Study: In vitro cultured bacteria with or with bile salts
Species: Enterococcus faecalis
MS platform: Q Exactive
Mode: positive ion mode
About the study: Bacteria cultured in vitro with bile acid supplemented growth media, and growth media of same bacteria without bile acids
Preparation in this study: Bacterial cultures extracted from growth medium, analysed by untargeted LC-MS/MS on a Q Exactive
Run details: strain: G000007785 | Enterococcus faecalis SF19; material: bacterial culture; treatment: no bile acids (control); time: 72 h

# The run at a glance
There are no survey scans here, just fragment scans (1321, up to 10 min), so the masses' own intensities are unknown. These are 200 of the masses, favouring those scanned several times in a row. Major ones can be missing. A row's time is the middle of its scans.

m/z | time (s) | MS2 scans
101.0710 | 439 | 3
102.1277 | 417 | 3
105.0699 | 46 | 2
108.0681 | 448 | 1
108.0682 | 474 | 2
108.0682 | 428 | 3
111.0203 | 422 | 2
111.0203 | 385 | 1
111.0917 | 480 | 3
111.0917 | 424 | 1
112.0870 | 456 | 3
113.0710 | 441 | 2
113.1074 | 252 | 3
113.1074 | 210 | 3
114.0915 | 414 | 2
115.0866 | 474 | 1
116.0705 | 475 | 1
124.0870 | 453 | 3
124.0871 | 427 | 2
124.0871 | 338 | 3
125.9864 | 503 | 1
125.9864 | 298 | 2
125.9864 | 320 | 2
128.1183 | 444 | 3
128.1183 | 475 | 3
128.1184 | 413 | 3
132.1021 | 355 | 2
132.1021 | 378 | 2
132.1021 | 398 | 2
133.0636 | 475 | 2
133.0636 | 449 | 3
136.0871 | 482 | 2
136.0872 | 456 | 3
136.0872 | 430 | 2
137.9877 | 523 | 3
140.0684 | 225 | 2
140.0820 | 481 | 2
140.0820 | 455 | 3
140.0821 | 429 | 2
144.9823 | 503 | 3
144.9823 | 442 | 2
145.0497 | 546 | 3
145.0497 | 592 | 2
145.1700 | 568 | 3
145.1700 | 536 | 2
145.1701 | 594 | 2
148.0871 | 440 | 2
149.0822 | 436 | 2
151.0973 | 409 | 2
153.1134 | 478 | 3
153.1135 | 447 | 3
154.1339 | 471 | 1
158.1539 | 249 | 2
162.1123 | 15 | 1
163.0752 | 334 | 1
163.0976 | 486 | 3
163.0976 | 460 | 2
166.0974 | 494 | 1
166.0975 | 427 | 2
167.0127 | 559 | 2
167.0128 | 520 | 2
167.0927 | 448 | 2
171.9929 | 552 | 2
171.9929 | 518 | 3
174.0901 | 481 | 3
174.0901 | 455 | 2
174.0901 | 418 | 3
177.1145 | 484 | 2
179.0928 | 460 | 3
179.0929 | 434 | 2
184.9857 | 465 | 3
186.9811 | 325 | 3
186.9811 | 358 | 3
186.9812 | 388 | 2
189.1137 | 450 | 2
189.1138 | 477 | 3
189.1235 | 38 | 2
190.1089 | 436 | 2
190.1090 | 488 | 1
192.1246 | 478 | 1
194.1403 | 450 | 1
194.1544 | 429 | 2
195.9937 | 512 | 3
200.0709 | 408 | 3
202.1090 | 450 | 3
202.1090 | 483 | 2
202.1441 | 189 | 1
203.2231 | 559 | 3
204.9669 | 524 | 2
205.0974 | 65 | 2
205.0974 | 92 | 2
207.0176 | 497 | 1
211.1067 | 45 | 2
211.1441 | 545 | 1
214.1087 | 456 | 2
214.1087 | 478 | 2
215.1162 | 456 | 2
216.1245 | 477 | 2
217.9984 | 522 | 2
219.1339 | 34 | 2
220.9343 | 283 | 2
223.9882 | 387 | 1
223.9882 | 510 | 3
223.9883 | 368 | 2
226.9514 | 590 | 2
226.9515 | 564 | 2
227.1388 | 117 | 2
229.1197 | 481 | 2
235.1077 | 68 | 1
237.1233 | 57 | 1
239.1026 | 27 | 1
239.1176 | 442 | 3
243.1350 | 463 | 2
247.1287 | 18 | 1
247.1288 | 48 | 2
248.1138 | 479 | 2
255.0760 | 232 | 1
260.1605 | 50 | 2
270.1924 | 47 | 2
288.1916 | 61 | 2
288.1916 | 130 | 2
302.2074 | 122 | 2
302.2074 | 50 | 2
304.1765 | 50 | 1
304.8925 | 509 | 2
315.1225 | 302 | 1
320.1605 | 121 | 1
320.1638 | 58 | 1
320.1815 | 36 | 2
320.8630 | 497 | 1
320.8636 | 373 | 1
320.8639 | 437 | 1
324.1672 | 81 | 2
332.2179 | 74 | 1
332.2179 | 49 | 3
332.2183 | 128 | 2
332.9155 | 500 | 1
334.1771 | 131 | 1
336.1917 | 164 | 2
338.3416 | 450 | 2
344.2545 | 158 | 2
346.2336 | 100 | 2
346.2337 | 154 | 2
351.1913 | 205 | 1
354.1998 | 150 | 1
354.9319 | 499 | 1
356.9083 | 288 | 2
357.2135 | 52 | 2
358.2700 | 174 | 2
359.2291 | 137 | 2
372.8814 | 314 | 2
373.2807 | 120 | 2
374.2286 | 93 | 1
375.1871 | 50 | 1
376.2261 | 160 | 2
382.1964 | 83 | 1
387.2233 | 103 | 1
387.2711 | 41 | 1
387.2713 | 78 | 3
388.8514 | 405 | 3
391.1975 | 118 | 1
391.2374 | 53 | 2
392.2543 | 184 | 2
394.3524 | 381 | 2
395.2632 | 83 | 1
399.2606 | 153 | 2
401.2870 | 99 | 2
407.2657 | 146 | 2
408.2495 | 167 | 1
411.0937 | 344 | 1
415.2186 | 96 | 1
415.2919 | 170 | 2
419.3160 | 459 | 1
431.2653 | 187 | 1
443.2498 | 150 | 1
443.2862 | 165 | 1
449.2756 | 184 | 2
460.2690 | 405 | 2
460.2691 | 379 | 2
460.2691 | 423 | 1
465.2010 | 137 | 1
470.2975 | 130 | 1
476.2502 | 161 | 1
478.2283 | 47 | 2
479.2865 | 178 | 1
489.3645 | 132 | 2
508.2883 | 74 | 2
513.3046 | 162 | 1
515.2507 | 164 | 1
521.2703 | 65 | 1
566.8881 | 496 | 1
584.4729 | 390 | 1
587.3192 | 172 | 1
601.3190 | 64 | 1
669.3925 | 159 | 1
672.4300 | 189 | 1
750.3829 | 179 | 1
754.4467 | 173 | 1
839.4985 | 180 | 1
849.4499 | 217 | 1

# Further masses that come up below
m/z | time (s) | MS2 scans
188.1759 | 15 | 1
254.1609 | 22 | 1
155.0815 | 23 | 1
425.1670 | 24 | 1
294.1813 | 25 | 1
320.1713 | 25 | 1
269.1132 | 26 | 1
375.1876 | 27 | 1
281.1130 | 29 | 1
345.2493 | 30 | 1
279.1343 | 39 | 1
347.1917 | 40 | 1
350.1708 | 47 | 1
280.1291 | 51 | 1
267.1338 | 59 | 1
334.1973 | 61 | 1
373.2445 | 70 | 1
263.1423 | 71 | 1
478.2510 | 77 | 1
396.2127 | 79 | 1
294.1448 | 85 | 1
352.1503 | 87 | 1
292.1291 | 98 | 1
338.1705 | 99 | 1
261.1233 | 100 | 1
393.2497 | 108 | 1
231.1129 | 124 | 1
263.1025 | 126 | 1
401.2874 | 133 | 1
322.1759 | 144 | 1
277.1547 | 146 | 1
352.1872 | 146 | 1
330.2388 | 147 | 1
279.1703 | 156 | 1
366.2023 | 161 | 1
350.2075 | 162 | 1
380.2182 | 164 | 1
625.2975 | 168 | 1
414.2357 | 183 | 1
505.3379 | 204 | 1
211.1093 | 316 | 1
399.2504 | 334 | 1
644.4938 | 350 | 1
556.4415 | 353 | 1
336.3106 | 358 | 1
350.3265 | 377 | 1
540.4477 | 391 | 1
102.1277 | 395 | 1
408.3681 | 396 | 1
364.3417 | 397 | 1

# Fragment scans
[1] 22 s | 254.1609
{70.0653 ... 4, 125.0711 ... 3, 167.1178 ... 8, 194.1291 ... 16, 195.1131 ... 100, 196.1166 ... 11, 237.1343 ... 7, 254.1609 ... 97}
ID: [M+H]+ of C11H19N5O2; a weak lead is Verpacamide A, NC(N)=NCCCC1NC(=O)C2CCCN2C1=O or something close to it. (p = 0.60). Likely class: Carboxylic acids and derivatives.
Assigned peaks: 167.1178: C9H15N2O+ loss of C2H5N3O | 194.1291: C10H16N3O+ loss of CH4N2O | 195.1131: C10H15N2O2+ loss of CH5N3 | 237.1343: C11H17N4O2+ loss of NH3 | 254.1609: precursor

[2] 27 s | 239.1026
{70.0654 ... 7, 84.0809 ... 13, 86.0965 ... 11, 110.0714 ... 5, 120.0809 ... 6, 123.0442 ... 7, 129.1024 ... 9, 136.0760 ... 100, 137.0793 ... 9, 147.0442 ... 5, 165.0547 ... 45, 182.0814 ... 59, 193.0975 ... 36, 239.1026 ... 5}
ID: C11H14N2O4, seen as [M+H]+. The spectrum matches Gly-Tyr, NCC(=O)NC(Cc1ccc(O)cc1)C(=O)O (MSI level 2).
Assigned peaks: 70.0654: C4H8N+ | 84.0809: C5H10N+ | 86.0965: C5H12N+ | 120.0809: C8H10N+ phenylalanine immonium | 123.0442: C7H7O2+ | 136.0760: C8H10NO+ tyrosine immonium | 147.0442: C9H7O2+ loss of C2H8N2O2 | 165.0547: C9H9O3+ (*C(Cc1ccc(O)cc1)C(=O)O) | 182.0814: C9H12NO3+ (*NC(Cc1ccc(O)cc1)C(=O)O) | 193.0975: C10H13N2O2+ loss of CH2O2 | 239.1026: precursor

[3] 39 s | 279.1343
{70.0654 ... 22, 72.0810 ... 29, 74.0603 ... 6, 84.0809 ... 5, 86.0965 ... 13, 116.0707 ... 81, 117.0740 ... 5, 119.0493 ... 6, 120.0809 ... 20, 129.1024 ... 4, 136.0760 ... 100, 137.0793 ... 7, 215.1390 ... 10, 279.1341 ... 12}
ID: [M+H]+, C14H18N2O4, NC(Cc1ccc(O)cc1)C(=O)N1CCCC1C(=O)O, tyrosyl-proline [level 2] Stereochemistry is not determined. Compound class: Carboxylic acids and derivatives.
Assigned peaks: 70.0654: C4H8N+ pyrrolinium (proline/pyrrolidine immonium) | 72.0810: C4H10N+ | 84.0809: C5H10N+ | 86.0965: C5H12N+ | 116.0707: C5H10NO2+ (*N1CCCC1C(=O)O) | 119.0493: C8H7O+ | 120.0809: C8H10N+ phenylalanine immonium | 136.0760: C8H10NO+ tyrosine immonium | 279.1341: precursor

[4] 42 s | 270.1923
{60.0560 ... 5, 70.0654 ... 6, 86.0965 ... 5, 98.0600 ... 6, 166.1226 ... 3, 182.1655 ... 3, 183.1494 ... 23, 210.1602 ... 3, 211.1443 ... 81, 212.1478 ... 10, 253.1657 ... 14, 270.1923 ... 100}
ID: [M+H]+ of C12H23N5O2; a weak lead is cyclo(L-Leu-Arg), CC(C)CC1NC(=O)C(CCCNC(=N)N)NC1=O or something close to it. (p = 0.51).
Assigned peaks: 70.0654: C4H8N+ | 86.0965: C5H12N+ | 98.0600: C5H8NO+ | 183.1494: C10H19N2O+ loss of C2H5N3O | 211.1443: C11H19N2O2+ loss of CH5N3 | 253.1657: C12H21N4O2+ loss of NH3 | 270.1923: precursor
Possible structures for C12H23N5O2 [M+H]+ (probability): cyclo(L-Leu-Arg), CC(C)CC1NC(=O)C(CCCNC(=N)N)NC1=O 0.36 | CCC(C)C1NC(=O)C(CCCNC(=N)N)NC1=O (in silico) 0.08 | other 0.56

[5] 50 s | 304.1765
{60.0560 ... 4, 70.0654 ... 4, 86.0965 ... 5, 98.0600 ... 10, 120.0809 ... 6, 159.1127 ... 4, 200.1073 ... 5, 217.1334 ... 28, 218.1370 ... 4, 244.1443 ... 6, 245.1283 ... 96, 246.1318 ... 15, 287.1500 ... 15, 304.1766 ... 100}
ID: [M+H]+ of C15H21N5O2; probably N=C(N)NCCCC1NC(=O)C(Cc2ccccc2)NC1=O or a near isomer. (p = 0.76).
Assigned peaks: 70.0654: C4H8N+ | 86.0965: C5H12N+ | 98.0600: C5H8NO+ | 120.0809: C8H10N+ | 159.1127: C7H15N2O2+ | 200.1073: C13H14NO+ | 217.1334: C13H17N2O+ loss of C2H5N3O | 244.1443: C14H18N3O+ loss of CH4N2O | 245.1283: C14H17N2O2+ loss of CH5N3 | 287.1500: C15H19N4O2+ loss of NH3 | 304.1766: precursor

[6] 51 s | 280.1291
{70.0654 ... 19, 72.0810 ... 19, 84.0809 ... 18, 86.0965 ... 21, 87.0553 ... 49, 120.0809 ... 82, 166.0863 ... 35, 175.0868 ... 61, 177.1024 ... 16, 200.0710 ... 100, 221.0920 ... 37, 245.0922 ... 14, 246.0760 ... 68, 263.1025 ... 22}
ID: [M+H]+, C13H17N3O4, NC(=O)CC(N)C(=O)NC(Cc1ccccc1)C(=O)O, asparaginyl-phenylalanine [level 2] A positional isomer or stereoisomer could give the same spectrum.
Assigned peaks: 70.0654: C4H8N+ | 72.0810: C4H10N+ | 84.0809: C5H10N+ | 86.0965: C5H12N+ | 87.0553: C3H7N2O+ | 120.0809: C8H10N+ phenylalanine immonium | 166.0863: C9H12NO2+ (*NC(Cc1ccccc1)C(=O)O) | 175.0868: C10H11N2O+ | 177.1024: C10H13N2O+ | 200.0710: C12H10NO2+ | 221.0920: C11H13N2O3+ (*C(N)C(=O)NC(Cc1ccccc1)C(=O)O) | 245.0922: C13H13N2O3+ loss of H2O + NH3 | 263.1025: C13H15N2O4+ loss of NH3

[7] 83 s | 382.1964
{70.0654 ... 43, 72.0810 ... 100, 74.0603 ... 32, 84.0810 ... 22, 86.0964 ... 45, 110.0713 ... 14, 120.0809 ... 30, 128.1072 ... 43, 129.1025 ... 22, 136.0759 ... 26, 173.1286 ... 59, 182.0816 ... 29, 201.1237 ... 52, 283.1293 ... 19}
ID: [M+H]+ of C18H27N3O6; a weak lead is Val-Thr-Tyr, CC(C)C(N)C(=O)NC(C(=O)NC(Cc1ccc(O)cc1)C(=O)O)C(C)O or something close to it. (p = 0.51).
Assigned peaks: 70.0654: C4H8N+ | 72.0810: C4H10N+ | 74.0603: C3H8NO+ | 84.0810: C5H10N+ | 86.0964: C5H12N+ | 110.0713: C5H8N3+ | 120.0809: C8H10N+ | 128.1072: C7H14NO+ | 129.1025: C6H13N2O+ | 136.0759: C8H10NO+ | 173.1286: C8H17N2O2+ | 182.0816: C9H12NO3+ | 201.1237: C9H17N2O3+ | 283.1293: C13H19N2O5+ loss of C5H9NO
Possible structures for C18H27N3O6 [M+H]+ (probability): Val-Thr-Tyr, CC(C)C(N)C(=O)NC(C(=O)NC(Cc1ccc(O)cc1)C(=O)O)C(C)O 0.10 | Thr-Val-Tyr, CC(C)C(NC(=O)C(N)C(C)O)C(=O)NC(Cc1ccc(O)cc1)C(=O)O 0.05 | other 0.85

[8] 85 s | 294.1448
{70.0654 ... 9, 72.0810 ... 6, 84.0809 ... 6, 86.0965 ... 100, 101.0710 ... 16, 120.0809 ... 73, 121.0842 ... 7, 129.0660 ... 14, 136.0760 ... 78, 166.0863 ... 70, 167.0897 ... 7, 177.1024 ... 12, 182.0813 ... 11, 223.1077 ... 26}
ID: [M+H]+ of C14H19N3O4; a weak lead is Ala-Gly-Phe, CC(N)C(=O)NCC(=O)NC(Cc1ccccc1)C(=O)O or something close to it. (p = 0.52).
Assigned peaks: 70.0654: C4H8N+ | 72.0810: C4H10N+ | 84.0809: C5H10N+ | 86.0965: C5H12N+ | 101.0710: C4H9N2O+ | 120.0809: C8H10N+ | 129.0660: C5H9N2O2+ | 136.0760: C8H10NO+ | 166.0863: C9H12NO2+ | 177.1024: C10H13N2O+ | 182.0813: C9H12NO3+ | 223.1077: C11H15N2O3+ loss of C3H5NO
Possible structures for C14H19N3O4 [M+H]+ (probability): Ala-Gly-Phe, CC(N)C(=O)NCC(=O)NC(Cc1ccccc1)C(=O)O 0.36 | other 0.64

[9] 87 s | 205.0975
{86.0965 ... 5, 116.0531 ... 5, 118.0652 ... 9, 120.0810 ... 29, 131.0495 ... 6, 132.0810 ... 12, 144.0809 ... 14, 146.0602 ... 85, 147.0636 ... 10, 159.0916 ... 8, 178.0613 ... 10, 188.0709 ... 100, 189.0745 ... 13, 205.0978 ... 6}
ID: Level 3: C11H12N2O2 | [M+H]+ | Tryptophan or isomer | c1ccc2c(CC(N)C(=O)O)c[nH]c2c1 Could also be O=C(O)CNCc1c[nH]c2ccccc12. Class: Indoles and derivatives.
Assigned peaks: 118.0652: C8H8N+ loss of C3H5NO2 | 132.0810: C9H10N+ loss of C2H3NO2 | 144.0809: C10H10N+ loss of CH3NO2 | 146.0602: C9H8NO+ loss of C2H5NO | 159.0916: C10H11N2+ loss of CH2O2 | 188.0709: C11H10NO2+ loss of NH3 | 205.0978: precursor

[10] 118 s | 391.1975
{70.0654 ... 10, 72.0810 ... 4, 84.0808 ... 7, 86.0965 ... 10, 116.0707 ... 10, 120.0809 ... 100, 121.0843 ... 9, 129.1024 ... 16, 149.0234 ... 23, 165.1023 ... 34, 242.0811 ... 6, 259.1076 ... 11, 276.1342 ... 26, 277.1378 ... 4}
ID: [M+H]+ of C19H26N4O5; a weak lead is Phe-Gln-Pro, NC(=O)CCC(NC(=O)C(N)Cc1ccccc1)C(=O)N1CCCC1C(=O)O or something close to it. (p = 0.68).
Assigned peaks: 70.0654: C4H8N+ | 72.0810: C4H10N+ | 84.0808: C5H10N+ | 86.0965: C5H12N+ | 116.0707: C5H10NO2+ | 120.0809: C8H10N+ | 129.1024: C6H13N2O+ | 149.0234: C8H5O3+ | 165.1023: C9H13N2O+ | 242.0811: C14H12NO3+ | 259.1076: C14H15N2O3+ | 276.1342: C14H18N3O3+

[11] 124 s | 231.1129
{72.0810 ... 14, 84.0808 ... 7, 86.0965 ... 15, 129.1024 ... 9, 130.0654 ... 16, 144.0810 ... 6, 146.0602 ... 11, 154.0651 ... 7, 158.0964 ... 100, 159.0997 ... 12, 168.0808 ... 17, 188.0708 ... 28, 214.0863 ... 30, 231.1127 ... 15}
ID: Level 2: Tetrahydroharman-3-carboxylic acid | C13H14N2O2 | [M+H]+ | CC1NC(C(=O)O)Cc2c1[nH]c1ccccc21.
Assigned peaks: 130.0654: C9H8N+ indolylmethyl (quinolinium) | 144.0810: C10H10N+ loss of C3H5NO2 | 146.0602: C9H8NO+ loss of C4H7NO | 154.0651: C11H8N+ loss of C2H7NO2 | 158.0964: C11H12N+ loss of C2H3NO2 | 168.0808: C12H10N+ loss of CH5NO2 | 188.0708: C11H10NO2+ loss of C2H5N | 214.0863: C13H12NO2+ loss of NH3 | 231.1127: precursor

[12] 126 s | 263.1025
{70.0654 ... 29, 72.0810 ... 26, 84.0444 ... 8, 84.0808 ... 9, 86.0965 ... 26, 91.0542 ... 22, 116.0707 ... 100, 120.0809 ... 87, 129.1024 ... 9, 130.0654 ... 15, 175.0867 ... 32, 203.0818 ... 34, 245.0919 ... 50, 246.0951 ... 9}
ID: [M+H]+ of C13H14N2O4; a weak lead is O=C(O)CC1NC(=O)C(Cc2ccccc2)NC1=O or something close to it. (p = 0.64). Likely class: Carboxylic acids and derivatives.
Assigned peaks: 70.0654: C4H8N+ | 72.0810: C4H10N+ | 84.0444: C4H6NO+ | 84.0808: C5H10N+ | 91.0542: C7H7+ | 116.0707: C5H10NO2+ | 120.0809: C8H10N+ | 130.0654: C9H8N+ | 175.0867: C10H11N2O+ loss of C3H4O3 | 203.0818: C11H11N2O2+ loss of C2H4O2 | 245.0919: C13H13N2O3+ loss of H2O

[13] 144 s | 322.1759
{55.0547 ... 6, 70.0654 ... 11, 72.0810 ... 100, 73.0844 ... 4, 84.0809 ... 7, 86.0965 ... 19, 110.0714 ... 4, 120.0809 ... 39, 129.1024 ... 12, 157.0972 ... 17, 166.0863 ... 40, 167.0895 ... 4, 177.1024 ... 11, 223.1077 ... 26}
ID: [M+H]+ of C16H23N3O4; a weak lead is Val-Gly-Phe, CC(C)C(N)C(=O)NCC(=O)NC(Cc1ccccc1)C(=O)O or something close to it. (p = 0.65). Likely class: Polypeptides.
Assigned peaks: 55.0547: C4H7+ | 70.0654: C4H8N+ | 72.0810: C4H10N+ | 84.0809: C5H10N+ | 86.0965: C5H12N+ | 120.0809: C8H10N+ | 129.1024: C6H13N2O+ | 157.0972: C7H13N2O2+ | 166.0863: C9H12NO2+ | 177.1024: C10H13N2O+ | 223.1077: C11H15N2O3+ loss of C5H9NO

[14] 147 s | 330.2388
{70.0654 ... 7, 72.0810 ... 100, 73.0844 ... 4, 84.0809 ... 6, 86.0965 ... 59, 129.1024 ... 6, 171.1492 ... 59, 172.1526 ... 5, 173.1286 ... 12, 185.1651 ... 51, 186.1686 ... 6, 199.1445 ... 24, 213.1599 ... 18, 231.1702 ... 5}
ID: [M+H]+ of C16H31N3O4; a weak lead is Val-Val-Ile, CCC(C)C(NC(=O)C(NC(=O)C(N)C(C)C)C(C)C)C(=O)O or something close to it. (p = 0.53). Likely class: Polypeptides.
Assigned peaks: 70.0654: C4H8N+ | 72.0810: C4H10N+ | 84.0809: C5H10N+ | 86.0965: C5H12N+ | 129.1024: C6H13N2O+ | 171.1492: C9H19N2O+ | 173.1286: C8H17N2O2+ | 185.1651: C10H21N2O+ | 199.1445: C10H19N2O2+ | 213.1599: C11H21N2O2+ | 231.1702: C11H23N2O3+ loss of C5H9NO
Possible structures for C16H31N3O4 [M+H]+ (probability): Val-Val-Ile, CCC(C)C(NC(=O)C(NC(=O)C(N)C(C)C)C(C)C)C(=O)O 0.21 | Val-Ile-Val, CCC(C)C(NC(=O)C(N)C(C)C)C(=O)NC(C(=O)O)C(C)C 0.13 | other 0.66

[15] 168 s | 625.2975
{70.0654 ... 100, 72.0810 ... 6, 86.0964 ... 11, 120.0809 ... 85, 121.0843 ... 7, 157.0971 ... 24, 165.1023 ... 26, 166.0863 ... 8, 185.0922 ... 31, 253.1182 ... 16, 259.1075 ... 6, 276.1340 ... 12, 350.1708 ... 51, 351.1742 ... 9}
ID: [M+H]+ of C31H40N6O8; a weak lead is NC(=O)CCC(NC(=O)C(N)Cc1ccccc1)C(=O)N1CCCC1C(=O)NC(CO)C(=O)NC(Cc1ccccc1)C(=O)O or something close to it. (p = 0.61). Likely class: Carboxylic acids and derivatives.
Assigned peaks: 70.0654: C4H8N+ | 72.0810: C4H10N+ | 86.0964: C5H12N+ | 120.0809: C8H10N+ | 157.0971: C7H13N2O2+ | 165.1023: C9H13N2O+ | 166.0863: C9H12NO2+ | 185.0922: C8H13N2O3+ | 253.1182: C12H17N2O4+ | 259.1075: C14H15N2O3+ | 276.1340: C14H18N3O3+ | 350.1708: C17H24N3O5+

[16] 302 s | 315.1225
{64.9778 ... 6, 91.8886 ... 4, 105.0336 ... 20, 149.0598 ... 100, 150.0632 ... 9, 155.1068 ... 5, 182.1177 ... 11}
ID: [M+H]+ of C18H18O5, probably Diethylene glycol dibenzoate, O=C(OCCOCCOC(=O)c1ccccc1)c1ccccc1. This scan alone may not settle the call. (p = 0.78).
Assigned peaks: 105.0336: C7H5O+ benzoyl | 149.0598: C9H9O2+ (*CCOC(=O)c1ccccc1)
Possible structures for C18H18O5 [M+H]+ (probability): Diethylene glycol dibenzoate, O=C(OCCOCCOC(=O)c1ccccc1)c1ccccc1 0.78 | other 0.22

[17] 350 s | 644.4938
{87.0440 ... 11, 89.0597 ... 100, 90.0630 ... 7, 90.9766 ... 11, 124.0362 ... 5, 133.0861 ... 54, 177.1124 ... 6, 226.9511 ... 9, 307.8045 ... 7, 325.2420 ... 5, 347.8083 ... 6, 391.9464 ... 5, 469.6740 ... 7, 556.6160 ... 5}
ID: [M+NH4]+ of C32H66O11; a weak lead is CCCCCCCCCCCCOCCOCCOCCOCCOCCOCCOCCOCCOCCOCCO or something close to it. (p = 0.64). Likely class: Organooxygen compounds.
Assigned peaks: 87.0440: C4H7O2+ | 89.0597: C4H9O2+ | 133.0861: C6H13O3+ | 177.1124: C8H17O4+

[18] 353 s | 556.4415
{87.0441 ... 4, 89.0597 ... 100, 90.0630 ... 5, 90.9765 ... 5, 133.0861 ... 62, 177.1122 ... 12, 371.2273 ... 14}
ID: [M+NH4]+ of C28H58O9; probably Octaethylene glycol monododecyl ether, CCCCCCCCCCCCOCCOCCOCCOCCOCCOCCOCCOCCO or a near isomer. (p = 0.73). Likely class: Organooxygen compounds.
Assigned peaks: 89.0597: C4H9O2+ | 133.0861: C6H13O3+ | 177.1122: C8H17O4+ | 371.2273: C16H35O9+

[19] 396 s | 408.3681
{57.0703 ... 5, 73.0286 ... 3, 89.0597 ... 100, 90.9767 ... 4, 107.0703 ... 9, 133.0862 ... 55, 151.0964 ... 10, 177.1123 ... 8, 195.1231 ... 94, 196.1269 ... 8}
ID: [M+NH4]+ of C22H46O5; a weak lead is 2-[2-[2-(2-tetradecoxyethoxy)ethoxy]ethoxy]ethanol, CCCCCCCCCCCCCCOCCOCCOCCOCCO or something close to it. (p = 0.64). Likely class: Organooxygen compounds.
Assigned peaks: 57.0703: C4H9+ | 107.0703: C4H11O3+ | 151.0964: C6H15O4+ | 195.1231: C8H19O5+

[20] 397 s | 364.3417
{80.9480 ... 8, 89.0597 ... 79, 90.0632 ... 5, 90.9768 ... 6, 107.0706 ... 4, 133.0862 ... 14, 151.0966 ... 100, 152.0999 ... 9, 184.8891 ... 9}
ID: [M+NH4]+ of C20H42O4; a weak lead is 2-[2-(2-tetradecoxyethoxy)ethoxy]ethanol, CCCCCCCCCCCCCCOCCOCCOCCO or something close to it. (p = 0.52). Likely class: Organooxygen compounds.
Assigned peaks: 151.0966: C6H15O4+

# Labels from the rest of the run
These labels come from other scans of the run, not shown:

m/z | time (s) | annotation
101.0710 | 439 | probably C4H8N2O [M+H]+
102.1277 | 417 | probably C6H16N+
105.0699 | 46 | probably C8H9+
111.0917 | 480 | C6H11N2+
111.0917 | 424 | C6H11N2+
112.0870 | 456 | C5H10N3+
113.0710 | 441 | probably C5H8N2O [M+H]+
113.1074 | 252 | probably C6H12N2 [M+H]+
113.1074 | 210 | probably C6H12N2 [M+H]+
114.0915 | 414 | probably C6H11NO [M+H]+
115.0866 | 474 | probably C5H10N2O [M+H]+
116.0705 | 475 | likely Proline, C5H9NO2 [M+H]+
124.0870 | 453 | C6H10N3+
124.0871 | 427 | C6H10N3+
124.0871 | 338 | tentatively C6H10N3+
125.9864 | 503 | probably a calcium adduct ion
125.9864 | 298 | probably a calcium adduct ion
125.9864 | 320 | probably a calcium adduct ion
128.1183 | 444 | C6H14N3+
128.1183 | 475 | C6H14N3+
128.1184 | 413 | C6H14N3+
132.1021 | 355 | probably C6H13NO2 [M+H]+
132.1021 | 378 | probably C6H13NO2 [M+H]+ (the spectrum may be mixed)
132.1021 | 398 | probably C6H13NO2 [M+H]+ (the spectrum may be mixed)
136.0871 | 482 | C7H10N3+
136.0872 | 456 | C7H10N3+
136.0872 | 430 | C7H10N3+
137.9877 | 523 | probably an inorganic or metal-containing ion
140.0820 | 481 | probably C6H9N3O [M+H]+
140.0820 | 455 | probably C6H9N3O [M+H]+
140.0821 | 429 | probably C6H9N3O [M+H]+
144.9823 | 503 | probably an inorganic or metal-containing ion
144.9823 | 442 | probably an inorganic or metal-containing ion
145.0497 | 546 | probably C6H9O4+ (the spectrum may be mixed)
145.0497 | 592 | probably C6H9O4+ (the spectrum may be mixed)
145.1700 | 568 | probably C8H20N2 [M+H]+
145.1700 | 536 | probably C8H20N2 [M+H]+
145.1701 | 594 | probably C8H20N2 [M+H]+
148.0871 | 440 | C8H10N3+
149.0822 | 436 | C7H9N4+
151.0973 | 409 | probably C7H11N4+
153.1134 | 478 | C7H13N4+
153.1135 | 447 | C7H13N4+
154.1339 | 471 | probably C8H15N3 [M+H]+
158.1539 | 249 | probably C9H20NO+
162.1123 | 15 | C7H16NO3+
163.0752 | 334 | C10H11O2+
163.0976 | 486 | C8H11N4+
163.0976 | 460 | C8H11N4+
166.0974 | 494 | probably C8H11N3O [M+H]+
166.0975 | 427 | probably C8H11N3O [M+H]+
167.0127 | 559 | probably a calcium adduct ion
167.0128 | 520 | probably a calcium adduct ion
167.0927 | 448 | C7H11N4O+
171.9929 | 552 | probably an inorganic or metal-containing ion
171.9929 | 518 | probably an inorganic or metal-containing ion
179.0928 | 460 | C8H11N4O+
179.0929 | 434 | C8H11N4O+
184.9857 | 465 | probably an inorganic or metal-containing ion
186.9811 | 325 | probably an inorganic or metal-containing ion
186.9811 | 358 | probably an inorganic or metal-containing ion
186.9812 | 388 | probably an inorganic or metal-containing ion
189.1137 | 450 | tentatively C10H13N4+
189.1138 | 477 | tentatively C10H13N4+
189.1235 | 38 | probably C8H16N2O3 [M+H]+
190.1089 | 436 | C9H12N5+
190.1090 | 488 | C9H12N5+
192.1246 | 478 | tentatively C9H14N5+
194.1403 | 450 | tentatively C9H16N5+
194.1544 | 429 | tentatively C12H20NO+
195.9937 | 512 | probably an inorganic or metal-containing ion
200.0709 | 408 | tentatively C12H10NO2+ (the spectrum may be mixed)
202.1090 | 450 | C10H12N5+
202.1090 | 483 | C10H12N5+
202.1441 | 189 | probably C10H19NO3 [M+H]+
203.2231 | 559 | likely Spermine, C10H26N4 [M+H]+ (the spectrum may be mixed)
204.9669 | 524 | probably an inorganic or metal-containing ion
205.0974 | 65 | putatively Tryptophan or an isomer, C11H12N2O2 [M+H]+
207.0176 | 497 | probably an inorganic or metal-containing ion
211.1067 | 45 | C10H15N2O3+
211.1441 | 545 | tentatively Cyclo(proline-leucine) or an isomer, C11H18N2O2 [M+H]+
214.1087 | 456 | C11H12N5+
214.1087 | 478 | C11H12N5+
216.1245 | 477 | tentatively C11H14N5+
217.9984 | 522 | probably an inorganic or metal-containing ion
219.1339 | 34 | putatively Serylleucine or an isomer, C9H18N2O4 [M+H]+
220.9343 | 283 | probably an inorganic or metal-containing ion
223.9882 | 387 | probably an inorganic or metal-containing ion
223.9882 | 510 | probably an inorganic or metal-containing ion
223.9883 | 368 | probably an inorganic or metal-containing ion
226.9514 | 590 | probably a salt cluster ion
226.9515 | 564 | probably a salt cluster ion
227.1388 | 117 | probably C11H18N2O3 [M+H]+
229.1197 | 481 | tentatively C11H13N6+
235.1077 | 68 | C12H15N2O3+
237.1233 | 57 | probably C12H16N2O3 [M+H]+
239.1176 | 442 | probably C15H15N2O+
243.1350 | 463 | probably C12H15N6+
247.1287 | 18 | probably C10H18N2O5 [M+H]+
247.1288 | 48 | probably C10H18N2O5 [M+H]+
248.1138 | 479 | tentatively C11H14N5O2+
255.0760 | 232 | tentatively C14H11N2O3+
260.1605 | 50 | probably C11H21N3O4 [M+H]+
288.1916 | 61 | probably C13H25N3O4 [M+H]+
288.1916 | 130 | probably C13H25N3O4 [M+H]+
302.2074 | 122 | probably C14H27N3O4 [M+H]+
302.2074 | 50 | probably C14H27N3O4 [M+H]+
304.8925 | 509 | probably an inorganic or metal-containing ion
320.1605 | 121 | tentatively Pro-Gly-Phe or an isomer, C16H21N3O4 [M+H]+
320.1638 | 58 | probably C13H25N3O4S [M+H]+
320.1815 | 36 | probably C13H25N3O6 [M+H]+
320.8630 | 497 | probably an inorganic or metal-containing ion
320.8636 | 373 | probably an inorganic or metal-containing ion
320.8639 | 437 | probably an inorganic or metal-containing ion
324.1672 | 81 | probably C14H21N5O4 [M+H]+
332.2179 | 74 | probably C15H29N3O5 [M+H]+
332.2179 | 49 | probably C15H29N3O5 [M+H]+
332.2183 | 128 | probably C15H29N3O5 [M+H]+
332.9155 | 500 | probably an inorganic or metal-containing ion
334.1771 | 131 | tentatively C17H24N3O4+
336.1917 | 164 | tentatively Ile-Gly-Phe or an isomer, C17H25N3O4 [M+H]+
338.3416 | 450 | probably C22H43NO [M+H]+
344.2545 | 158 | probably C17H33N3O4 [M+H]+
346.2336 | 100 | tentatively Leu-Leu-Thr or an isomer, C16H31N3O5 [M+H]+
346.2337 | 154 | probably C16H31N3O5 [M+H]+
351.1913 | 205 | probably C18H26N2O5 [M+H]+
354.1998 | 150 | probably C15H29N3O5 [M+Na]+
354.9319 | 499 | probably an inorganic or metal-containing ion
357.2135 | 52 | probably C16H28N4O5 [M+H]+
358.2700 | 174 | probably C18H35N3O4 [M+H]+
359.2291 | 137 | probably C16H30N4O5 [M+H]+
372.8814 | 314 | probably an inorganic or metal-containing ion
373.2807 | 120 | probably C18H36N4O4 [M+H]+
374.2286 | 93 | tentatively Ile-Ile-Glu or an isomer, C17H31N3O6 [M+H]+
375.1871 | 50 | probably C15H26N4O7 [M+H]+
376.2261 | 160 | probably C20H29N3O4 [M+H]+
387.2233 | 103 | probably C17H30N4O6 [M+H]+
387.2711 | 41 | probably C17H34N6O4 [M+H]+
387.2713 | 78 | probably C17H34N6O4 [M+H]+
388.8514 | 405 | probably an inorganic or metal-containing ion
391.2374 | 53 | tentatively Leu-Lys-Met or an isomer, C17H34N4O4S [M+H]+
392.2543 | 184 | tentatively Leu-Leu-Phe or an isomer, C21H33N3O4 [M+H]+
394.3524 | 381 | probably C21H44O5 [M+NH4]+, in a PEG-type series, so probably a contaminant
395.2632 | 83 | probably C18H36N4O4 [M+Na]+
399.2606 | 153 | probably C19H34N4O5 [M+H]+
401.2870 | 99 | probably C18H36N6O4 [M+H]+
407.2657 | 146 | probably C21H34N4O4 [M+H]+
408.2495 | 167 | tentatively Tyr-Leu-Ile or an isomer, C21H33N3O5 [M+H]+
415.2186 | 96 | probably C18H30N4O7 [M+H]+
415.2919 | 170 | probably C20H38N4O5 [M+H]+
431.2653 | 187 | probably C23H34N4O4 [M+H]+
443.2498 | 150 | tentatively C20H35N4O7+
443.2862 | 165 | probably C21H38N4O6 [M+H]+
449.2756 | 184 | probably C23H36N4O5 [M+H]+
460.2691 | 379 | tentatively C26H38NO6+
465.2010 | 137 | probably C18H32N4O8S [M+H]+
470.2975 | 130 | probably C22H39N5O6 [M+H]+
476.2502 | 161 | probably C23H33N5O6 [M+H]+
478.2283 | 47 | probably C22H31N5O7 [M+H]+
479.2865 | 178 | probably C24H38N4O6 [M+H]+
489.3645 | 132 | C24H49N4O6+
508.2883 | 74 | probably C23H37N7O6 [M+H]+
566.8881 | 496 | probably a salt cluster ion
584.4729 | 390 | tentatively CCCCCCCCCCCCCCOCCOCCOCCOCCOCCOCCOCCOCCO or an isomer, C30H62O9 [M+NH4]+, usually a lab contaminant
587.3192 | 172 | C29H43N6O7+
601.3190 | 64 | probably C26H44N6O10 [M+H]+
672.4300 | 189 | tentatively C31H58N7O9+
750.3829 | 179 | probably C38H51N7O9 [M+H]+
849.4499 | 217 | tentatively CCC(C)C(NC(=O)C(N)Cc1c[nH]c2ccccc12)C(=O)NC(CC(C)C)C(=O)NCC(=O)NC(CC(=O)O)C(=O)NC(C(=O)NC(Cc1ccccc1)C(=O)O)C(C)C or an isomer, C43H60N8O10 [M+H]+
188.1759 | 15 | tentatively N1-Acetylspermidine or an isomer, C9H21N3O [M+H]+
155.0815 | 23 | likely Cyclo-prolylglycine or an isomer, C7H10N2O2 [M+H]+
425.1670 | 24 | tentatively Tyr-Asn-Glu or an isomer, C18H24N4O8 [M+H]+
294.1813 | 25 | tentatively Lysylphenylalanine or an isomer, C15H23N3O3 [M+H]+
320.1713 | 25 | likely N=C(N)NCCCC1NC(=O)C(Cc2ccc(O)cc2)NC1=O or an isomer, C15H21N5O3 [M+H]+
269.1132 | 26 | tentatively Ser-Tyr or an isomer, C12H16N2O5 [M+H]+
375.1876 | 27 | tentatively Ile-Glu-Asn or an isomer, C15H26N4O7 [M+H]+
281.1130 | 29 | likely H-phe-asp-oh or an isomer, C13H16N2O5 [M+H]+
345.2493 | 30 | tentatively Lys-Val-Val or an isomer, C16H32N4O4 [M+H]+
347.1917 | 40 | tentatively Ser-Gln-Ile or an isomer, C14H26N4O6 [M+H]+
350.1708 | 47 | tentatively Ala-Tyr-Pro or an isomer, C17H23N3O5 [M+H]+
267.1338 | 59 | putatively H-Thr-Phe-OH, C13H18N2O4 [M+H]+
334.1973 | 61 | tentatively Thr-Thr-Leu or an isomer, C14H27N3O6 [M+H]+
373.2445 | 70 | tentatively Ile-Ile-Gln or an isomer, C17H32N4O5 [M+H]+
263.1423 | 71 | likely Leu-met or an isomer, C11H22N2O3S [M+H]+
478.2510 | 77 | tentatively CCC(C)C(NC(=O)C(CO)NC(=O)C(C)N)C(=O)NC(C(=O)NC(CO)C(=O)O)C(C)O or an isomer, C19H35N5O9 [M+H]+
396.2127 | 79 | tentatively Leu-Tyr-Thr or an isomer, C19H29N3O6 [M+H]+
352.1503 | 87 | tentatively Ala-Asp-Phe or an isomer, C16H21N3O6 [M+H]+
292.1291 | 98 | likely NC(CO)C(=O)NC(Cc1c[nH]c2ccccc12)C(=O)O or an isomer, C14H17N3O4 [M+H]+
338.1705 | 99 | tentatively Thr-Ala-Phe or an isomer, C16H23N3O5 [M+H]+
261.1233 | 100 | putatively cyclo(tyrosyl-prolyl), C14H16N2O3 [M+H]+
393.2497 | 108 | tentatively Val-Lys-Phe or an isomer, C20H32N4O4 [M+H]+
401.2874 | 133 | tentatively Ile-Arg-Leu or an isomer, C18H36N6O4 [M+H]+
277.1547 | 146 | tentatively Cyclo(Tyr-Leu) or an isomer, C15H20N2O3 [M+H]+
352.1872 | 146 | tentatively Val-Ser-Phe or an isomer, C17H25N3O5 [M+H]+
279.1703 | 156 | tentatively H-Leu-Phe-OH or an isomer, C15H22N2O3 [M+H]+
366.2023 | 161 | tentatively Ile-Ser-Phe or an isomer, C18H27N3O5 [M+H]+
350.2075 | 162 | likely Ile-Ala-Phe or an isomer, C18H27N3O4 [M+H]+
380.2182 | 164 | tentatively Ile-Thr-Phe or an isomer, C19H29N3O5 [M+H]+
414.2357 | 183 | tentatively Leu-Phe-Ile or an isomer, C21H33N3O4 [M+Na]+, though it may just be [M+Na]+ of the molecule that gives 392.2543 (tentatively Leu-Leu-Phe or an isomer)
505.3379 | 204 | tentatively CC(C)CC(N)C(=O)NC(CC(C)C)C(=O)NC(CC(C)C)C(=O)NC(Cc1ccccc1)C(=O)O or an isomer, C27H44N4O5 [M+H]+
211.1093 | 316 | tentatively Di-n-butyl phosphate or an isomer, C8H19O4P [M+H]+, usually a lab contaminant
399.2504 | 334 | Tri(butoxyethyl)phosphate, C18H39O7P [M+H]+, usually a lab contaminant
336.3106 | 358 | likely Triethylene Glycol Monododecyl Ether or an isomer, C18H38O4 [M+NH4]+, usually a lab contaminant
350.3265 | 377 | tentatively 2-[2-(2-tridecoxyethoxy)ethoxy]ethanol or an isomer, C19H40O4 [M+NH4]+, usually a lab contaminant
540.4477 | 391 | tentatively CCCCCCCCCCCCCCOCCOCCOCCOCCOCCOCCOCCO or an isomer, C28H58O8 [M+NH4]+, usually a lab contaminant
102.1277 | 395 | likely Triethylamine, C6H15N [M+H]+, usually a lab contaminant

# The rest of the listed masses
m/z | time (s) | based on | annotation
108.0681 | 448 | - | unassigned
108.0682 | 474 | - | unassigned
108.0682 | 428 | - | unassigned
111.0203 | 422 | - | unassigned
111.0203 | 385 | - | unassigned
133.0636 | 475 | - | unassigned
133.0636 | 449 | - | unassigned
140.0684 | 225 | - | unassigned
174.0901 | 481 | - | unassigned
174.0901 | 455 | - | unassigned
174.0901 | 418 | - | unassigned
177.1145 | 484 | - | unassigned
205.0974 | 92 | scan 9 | tentatively Tryptophan or an isomer, C11H12N2O2 [M+H]+
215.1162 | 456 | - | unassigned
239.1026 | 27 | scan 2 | putatively Gly-Tyr, C11H14N2O4 [M+H]+
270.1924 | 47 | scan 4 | tentatively cyclo(L-Leu-Arg) or an isomer, C12H23N5O2 [M+H]+
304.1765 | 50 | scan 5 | likely N=C(N)NCCCC1NC(=O)C(Cc2ccccc2)NC1=O or an isomer, C15H21N5O2 [M+H]+
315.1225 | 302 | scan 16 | likely Diethylene glycol dibenzoate, C18H18O5 [M+H]+, usually a lab contaminant
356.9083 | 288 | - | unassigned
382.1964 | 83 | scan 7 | tentatively Val-Thr-Tyr or an isomer, C18H27N3O6 [M+H]+
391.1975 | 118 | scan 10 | tentatively Phe-Gln-Pro or an isomer, C19H26N4O5 [M+H]+
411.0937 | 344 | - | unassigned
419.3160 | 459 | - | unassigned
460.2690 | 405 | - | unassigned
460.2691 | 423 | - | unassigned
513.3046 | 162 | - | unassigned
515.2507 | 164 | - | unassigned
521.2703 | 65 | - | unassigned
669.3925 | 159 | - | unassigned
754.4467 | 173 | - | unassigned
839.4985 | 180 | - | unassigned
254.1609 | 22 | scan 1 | tentatively Verpacamide A or an isomer, C11H19N5O2 [M+H]+
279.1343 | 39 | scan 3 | putatively tyrosyl-proline, C14H18N2O4 [M+H]+
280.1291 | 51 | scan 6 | putatively asparaginyl-phenylalanine, C13H17N3O4 [M+H]+
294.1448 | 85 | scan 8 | tentatively Ala-Gly-Phe or an isomer, C14H19N3O4 [M+H]+
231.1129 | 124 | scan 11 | putatively Tetrahydroharman-3-carboxylic acid, C13H14N2O2 [M+H]+
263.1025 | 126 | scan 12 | tentatively O=C(O)CC1NC(=O)C(Cc2ccccc2)NC1=O or an isomer, C13H14N2O4 [M+H]+
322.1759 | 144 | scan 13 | tentatively Val-Gly-Phe or an isomer, C16H23N3O4 [M+H]+
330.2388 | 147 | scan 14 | tentatively Val-Val-Ile or an isomer, C16H31N3O4 [M+H]+
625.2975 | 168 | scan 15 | tentatively NC(=O)CCC(NC(=O)C(N)Cc1ccccc1)C(=O)N1CCCC1C(=O)NC(CO)C(=O)NC(Cc1ccccc1)C(=O)O or an isomer, C31H40N6O8 [M+H]+
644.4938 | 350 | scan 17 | tentatively CCCCCCCCCCCCOCCOCCOCCOCCOCCOCCOCCOCCOCCOCCO or an isomer, C32H66O11 [M+NH4]+, usually a lab contaminant
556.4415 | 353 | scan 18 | likely Octaethylene glycol monododecyl ether or an isomer, C28H58O9 [M+NH4]+, usually a lab contaminant
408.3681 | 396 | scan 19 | tentatively 2-[2-[2-(2-tetradecoxyethoxy)ethoxy]ethoxy]ethanol or an isomer, C22H46O5 [M+NH4]+, usually a lab contaminant
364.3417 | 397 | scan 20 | tentatively 2-[2-(2-tetradecoxyethoxy)ethoxy]ethanol or an isomer, C20H42O4 [M+NH4]+, usually a lab contaminant

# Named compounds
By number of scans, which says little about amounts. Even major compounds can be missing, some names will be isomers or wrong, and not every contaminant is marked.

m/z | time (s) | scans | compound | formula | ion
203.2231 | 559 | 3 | likely Spermine (the spectrum may be mixed) | C10H26N4 | [M+H]+
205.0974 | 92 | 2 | tentatively Tryptophan or an isomer | C11H12N2O2 | [M+H]+
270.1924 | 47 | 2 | tentatively cyclo(L-Leu-Arg) or an isomer | C12H23N5O2 | [M+H]+
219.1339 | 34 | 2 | putatively Serylleucine or an isomer | C9H18N2O4 | [M+H]+
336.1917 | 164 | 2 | tentatively Ile-Gly-Phe or an isomer | C17H25N3O4 | [M+H]+
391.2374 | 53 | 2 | tentatively Leu-Lys-Met or an isomer | C17H34N4O4S | [M+H]+
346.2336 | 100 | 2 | tentatively Leu-Leu-Thr or an isomer | C16H31N3O5 | [M+H]+
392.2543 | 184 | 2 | tentatively Leu-Leu-Phe or an isomer | C21H33N3O4 | [M+H]+
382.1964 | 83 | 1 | tentatively Val-Thr-Tyr or an isomer | C18H27N3O6 | [M+H]+
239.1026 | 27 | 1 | putatively Gly-Tyr | C11H14N2O4 | [M+H]+
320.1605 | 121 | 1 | tentatively Pro-Gly-Phe or an isomer | C16H21N3O4 | [M+H]+
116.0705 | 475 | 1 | likely Proline | C5H9NO2 | [M+H]+
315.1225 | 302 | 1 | likely Diethylene glycol dibenzoate, usually a lab contaminant | C18H18O5 | [M+H]+
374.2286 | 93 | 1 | tentatively Ile-Ile-Glu or an isomer | C17H31N3O6 | [M+H]+
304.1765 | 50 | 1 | likely N=C(N)NCCCC1NC(=O)C(Cc2ccccc2)NC1=O or an isomer | C15H21N5O2 | [M+H]+
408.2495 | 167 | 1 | tentatively Tyr-Leu-Ile or an isomer | C21H33N3O5 | [M+H]+
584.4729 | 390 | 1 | tentatively CCCCCCCCCCCCCCOCCOCCOCCOCCOCCOCCOCCOCCO or an isomer, usually a lab contaminant | C30H62O9 | [M+NH4]+
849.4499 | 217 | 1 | tentatively CCC(C)C(NC(=O)C(N)Cc1c[nH]c2ccccc12)C(=O)NC(CC(C)C)C(=O)NCC(=O)NC(CC(=O)O)C(=O)NC(C(=O)NC(Cc1ccccc1)C(=O)O)C(C)C or an isomer | C43H60N8O10 | [M+H]+
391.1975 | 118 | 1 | tentatively Phe-Gln-Pro or an isomer | C19H26N4O5 | [M+H]+
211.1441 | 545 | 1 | tentatively Cyclo(proline-leucine) or an isomer | C11H18N2O2 | [M+H]+
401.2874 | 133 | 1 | tentatively Ile-Arg-Leu or an isomer | C18H36N6O4 | [M+H]+
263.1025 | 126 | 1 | tentatively O=C(O)CC1NC(=O)C(Cc2ccccc2)NC1=O or an isomer | C13H14N2O4 | [M+H]+
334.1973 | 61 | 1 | tentatively Thr-Thr-Leu or an isomer | C14H27N3O6 | [M+H]+
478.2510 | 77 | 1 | tentatively CCC(C)C(NC(=O)C(CO)NC(=O)C(C)N)C(=O)NC(C(=O)NC(CO)C(=O)O)C(C)O or an isomer | C19H35N5O9 | [M+H]+
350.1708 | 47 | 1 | tentatively Ala-Tyr-Pro or an isomer | C17H23N3O5 | [M+H]+
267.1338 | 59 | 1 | putatively H-Thr-Phe-OH | C13H18N2O4 | [M+H]+
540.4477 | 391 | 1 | tentatively CCCCCCCCCCCCCCOCCOCCOCCOCCOCCOCCOCCO or an isomer, usually a lab contaminant | C28H58O8 | [M+NH4]+
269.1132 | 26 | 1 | tentatively Ser-Tyr or an isomer | C12H16N2O5 | [M+H]+
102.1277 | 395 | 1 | likely Triethylamine, usually a lab contaminant | C6H15N | [M+H]+
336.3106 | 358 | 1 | likely Triethylene Glycol Monododecyl Ether or an isomer, usually a lab contaminant | C18H38O4 | [M+NH4]+
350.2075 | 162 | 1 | likely Ile-Ala-Phe or an isomer | C18H27N3O4 | [M+H]+
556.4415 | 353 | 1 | likely Octaethylene glycol monododecyl ether or an isomer, usually a lab contaminant | C28H58O9 | [M+NH4]+
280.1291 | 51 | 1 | putatively asparaginyl-phenylalanine | C13H17N3O4 | [M+H]+
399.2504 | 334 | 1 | Tri(butoxyethyl)phosphate, usually a lab contaminant | C18H39O7P | [M+H]+
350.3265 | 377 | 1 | tentatively 2-[2-(2-tridecoxyethoxy)ethoxy]ethanol or an isomer, usually a lab contaminant | C19H40O4 | [M+NH4]+
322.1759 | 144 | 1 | tentatively Val-Gly-Phe or an isomer | C16H23N3O4 | [M+H]+
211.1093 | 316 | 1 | tentatively Di-n-butyl phosphate or an isomer, usually a lab contaminant | C8H19O4P | [M+H]+
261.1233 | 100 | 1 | putatively cyclo(tyrosyl-prolyl) | C14H16N2O3 | [M+H]+
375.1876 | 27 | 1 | tentatively Ile-Glu-Asn or an isomer | C15H26N4O7 | [M+H]+
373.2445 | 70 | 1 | tentatively Ile-Ile-Gln or an isomer | C17H32N4O5 | [M+H]+
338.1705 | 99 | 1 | tentatively Thr-Ala-Phe or an isomer | C16H23N3O5 | [M+H]+
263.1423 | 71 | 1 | likely Leu-met or an isomer | C11H22N2O3S | [M+H]+
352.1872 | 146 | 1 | tentatively Val-Ser-Phe or an isomer | C17H25N3O5 | [M+H]+
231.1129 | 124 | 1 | putatively Tetrahydroharman-3-carboxylic acid | C13H14N2O2 | [M+H]+
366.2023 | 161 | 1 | tentatively Ile-Ser-Phe or an isomer | C18H27N3O5 | [M+H]+
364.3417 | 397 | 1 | tentatively 2-[2-(2-tetradecoxyethoxy)ethoxy]ethanol or an isomer, usually a lab contaminant | C20H42O4 | [M+NH4]+
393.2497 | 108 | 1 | tentatively Val-Lys-Phe or an isomer | C20H32N4O4 | [M+H]+
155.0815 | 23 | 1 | likely Cyclo-prolylglycine or an isomer | C7H10N2O2 | [M+H]+
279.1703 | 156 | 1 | tentatively H-Leu-Phe-OH or an isomer | C15H22N2O3 | [M+H]+
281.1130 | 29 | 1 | likely H-phe-asp-oh or an isomer | C13H16N2O5 | [M+H]+
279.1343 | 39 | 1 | putatively tyrosyl-proline | C14H18N2O4 | [M+H]+
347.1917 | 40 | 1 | tentatively Ser-Gln-Ile or an isomer | C14H26N4O6 | [M+H]+
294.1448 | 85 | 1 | tentatively Ala-Gly-Phe or an isomer | C14H19N3O4 | [M+H]+
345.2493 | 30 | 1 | tentatively Lys-Val-Val or an isomer | C16H32N4O4 | [M+H]+
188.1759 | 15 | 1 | tentatively N1-Acetylspermidine or an isomer | C9H21N3O | [M+H]+
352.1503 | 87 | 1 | tentatively Ala-Asp-Phe or an isomer | C16H21N3O6 | [M+H]+
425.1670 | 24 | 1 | tentatively Tyr-Asn-Glu or an isomer | C18H24N4O8 | [M+H]+
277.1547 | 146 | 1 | tentatively Cyclo(Tyr-Leu) or an isomer | C15H20N2O3 | [M+H]+
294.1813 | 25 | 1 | tentatively Lysylphenylalanine or an isomer | C15H23N3O3 | [M+H]+
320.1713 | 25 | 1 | likely N=C(N)NCCCC1NC(=O)C(Cc2ccc(O)cc2)NC1=O or an isomer | C15H21N5O3 | [M+H]+
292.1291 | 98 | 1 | likely NC(CO)C(=O)NC(Cc1c[nH]c2ccccc12)C(=O)O or an isomer | C14H17N3O4 | [M+H]+
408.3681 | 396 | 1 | tentatively 2-[2-[2-(2-tetradecoxyethoxy)ethoxy]ethoxy]ethanol or an isomer, usually a lab contaminant | C22H46O5 | [M+NH4]+
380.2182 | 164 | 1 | tentatively Ile-Thr-Phe or an isomer | C19H29N3O5 | [M+H]+
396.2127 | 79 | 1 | tentatively Leu-Tyr-Thr or an isomer | C19H29N3O6 | [M+H]+
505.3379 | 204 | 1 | tentatively CC(C)CC(N)C(=O)NC(CC(C)C)C(=O)NC(CC(C)C)C(=O)NC(Cc1ccccc1)C(=O)O or an isomer | C27H44N4O5 | [M+H]+
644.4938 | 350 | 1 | tentatively CCCCCCCCCCCCOCCOCCOCCOCCOCCOCCOCCOCCOCCOCCO or an isomer, usually a lab contaminant | C32H66O11 | [M+NH4]+
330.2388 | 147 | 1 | tentatively Val-Val-Ile or an isomer | C16H31N3O4 | [M+H]+
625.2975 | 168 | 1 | tentatively NC(=O)CCC(NC(=O)C(N)Cc1ccccc1)C(=O)N1CCCC1C(=O)NC(CO)C(=O)NC(Cc1ccccc1)C(=O)O or an isomer | C31H40N6O8 | [M+H]+
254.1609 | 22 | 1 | tentatively Verpacamide A or an isomer | C11H19N5O2 | [M+H]+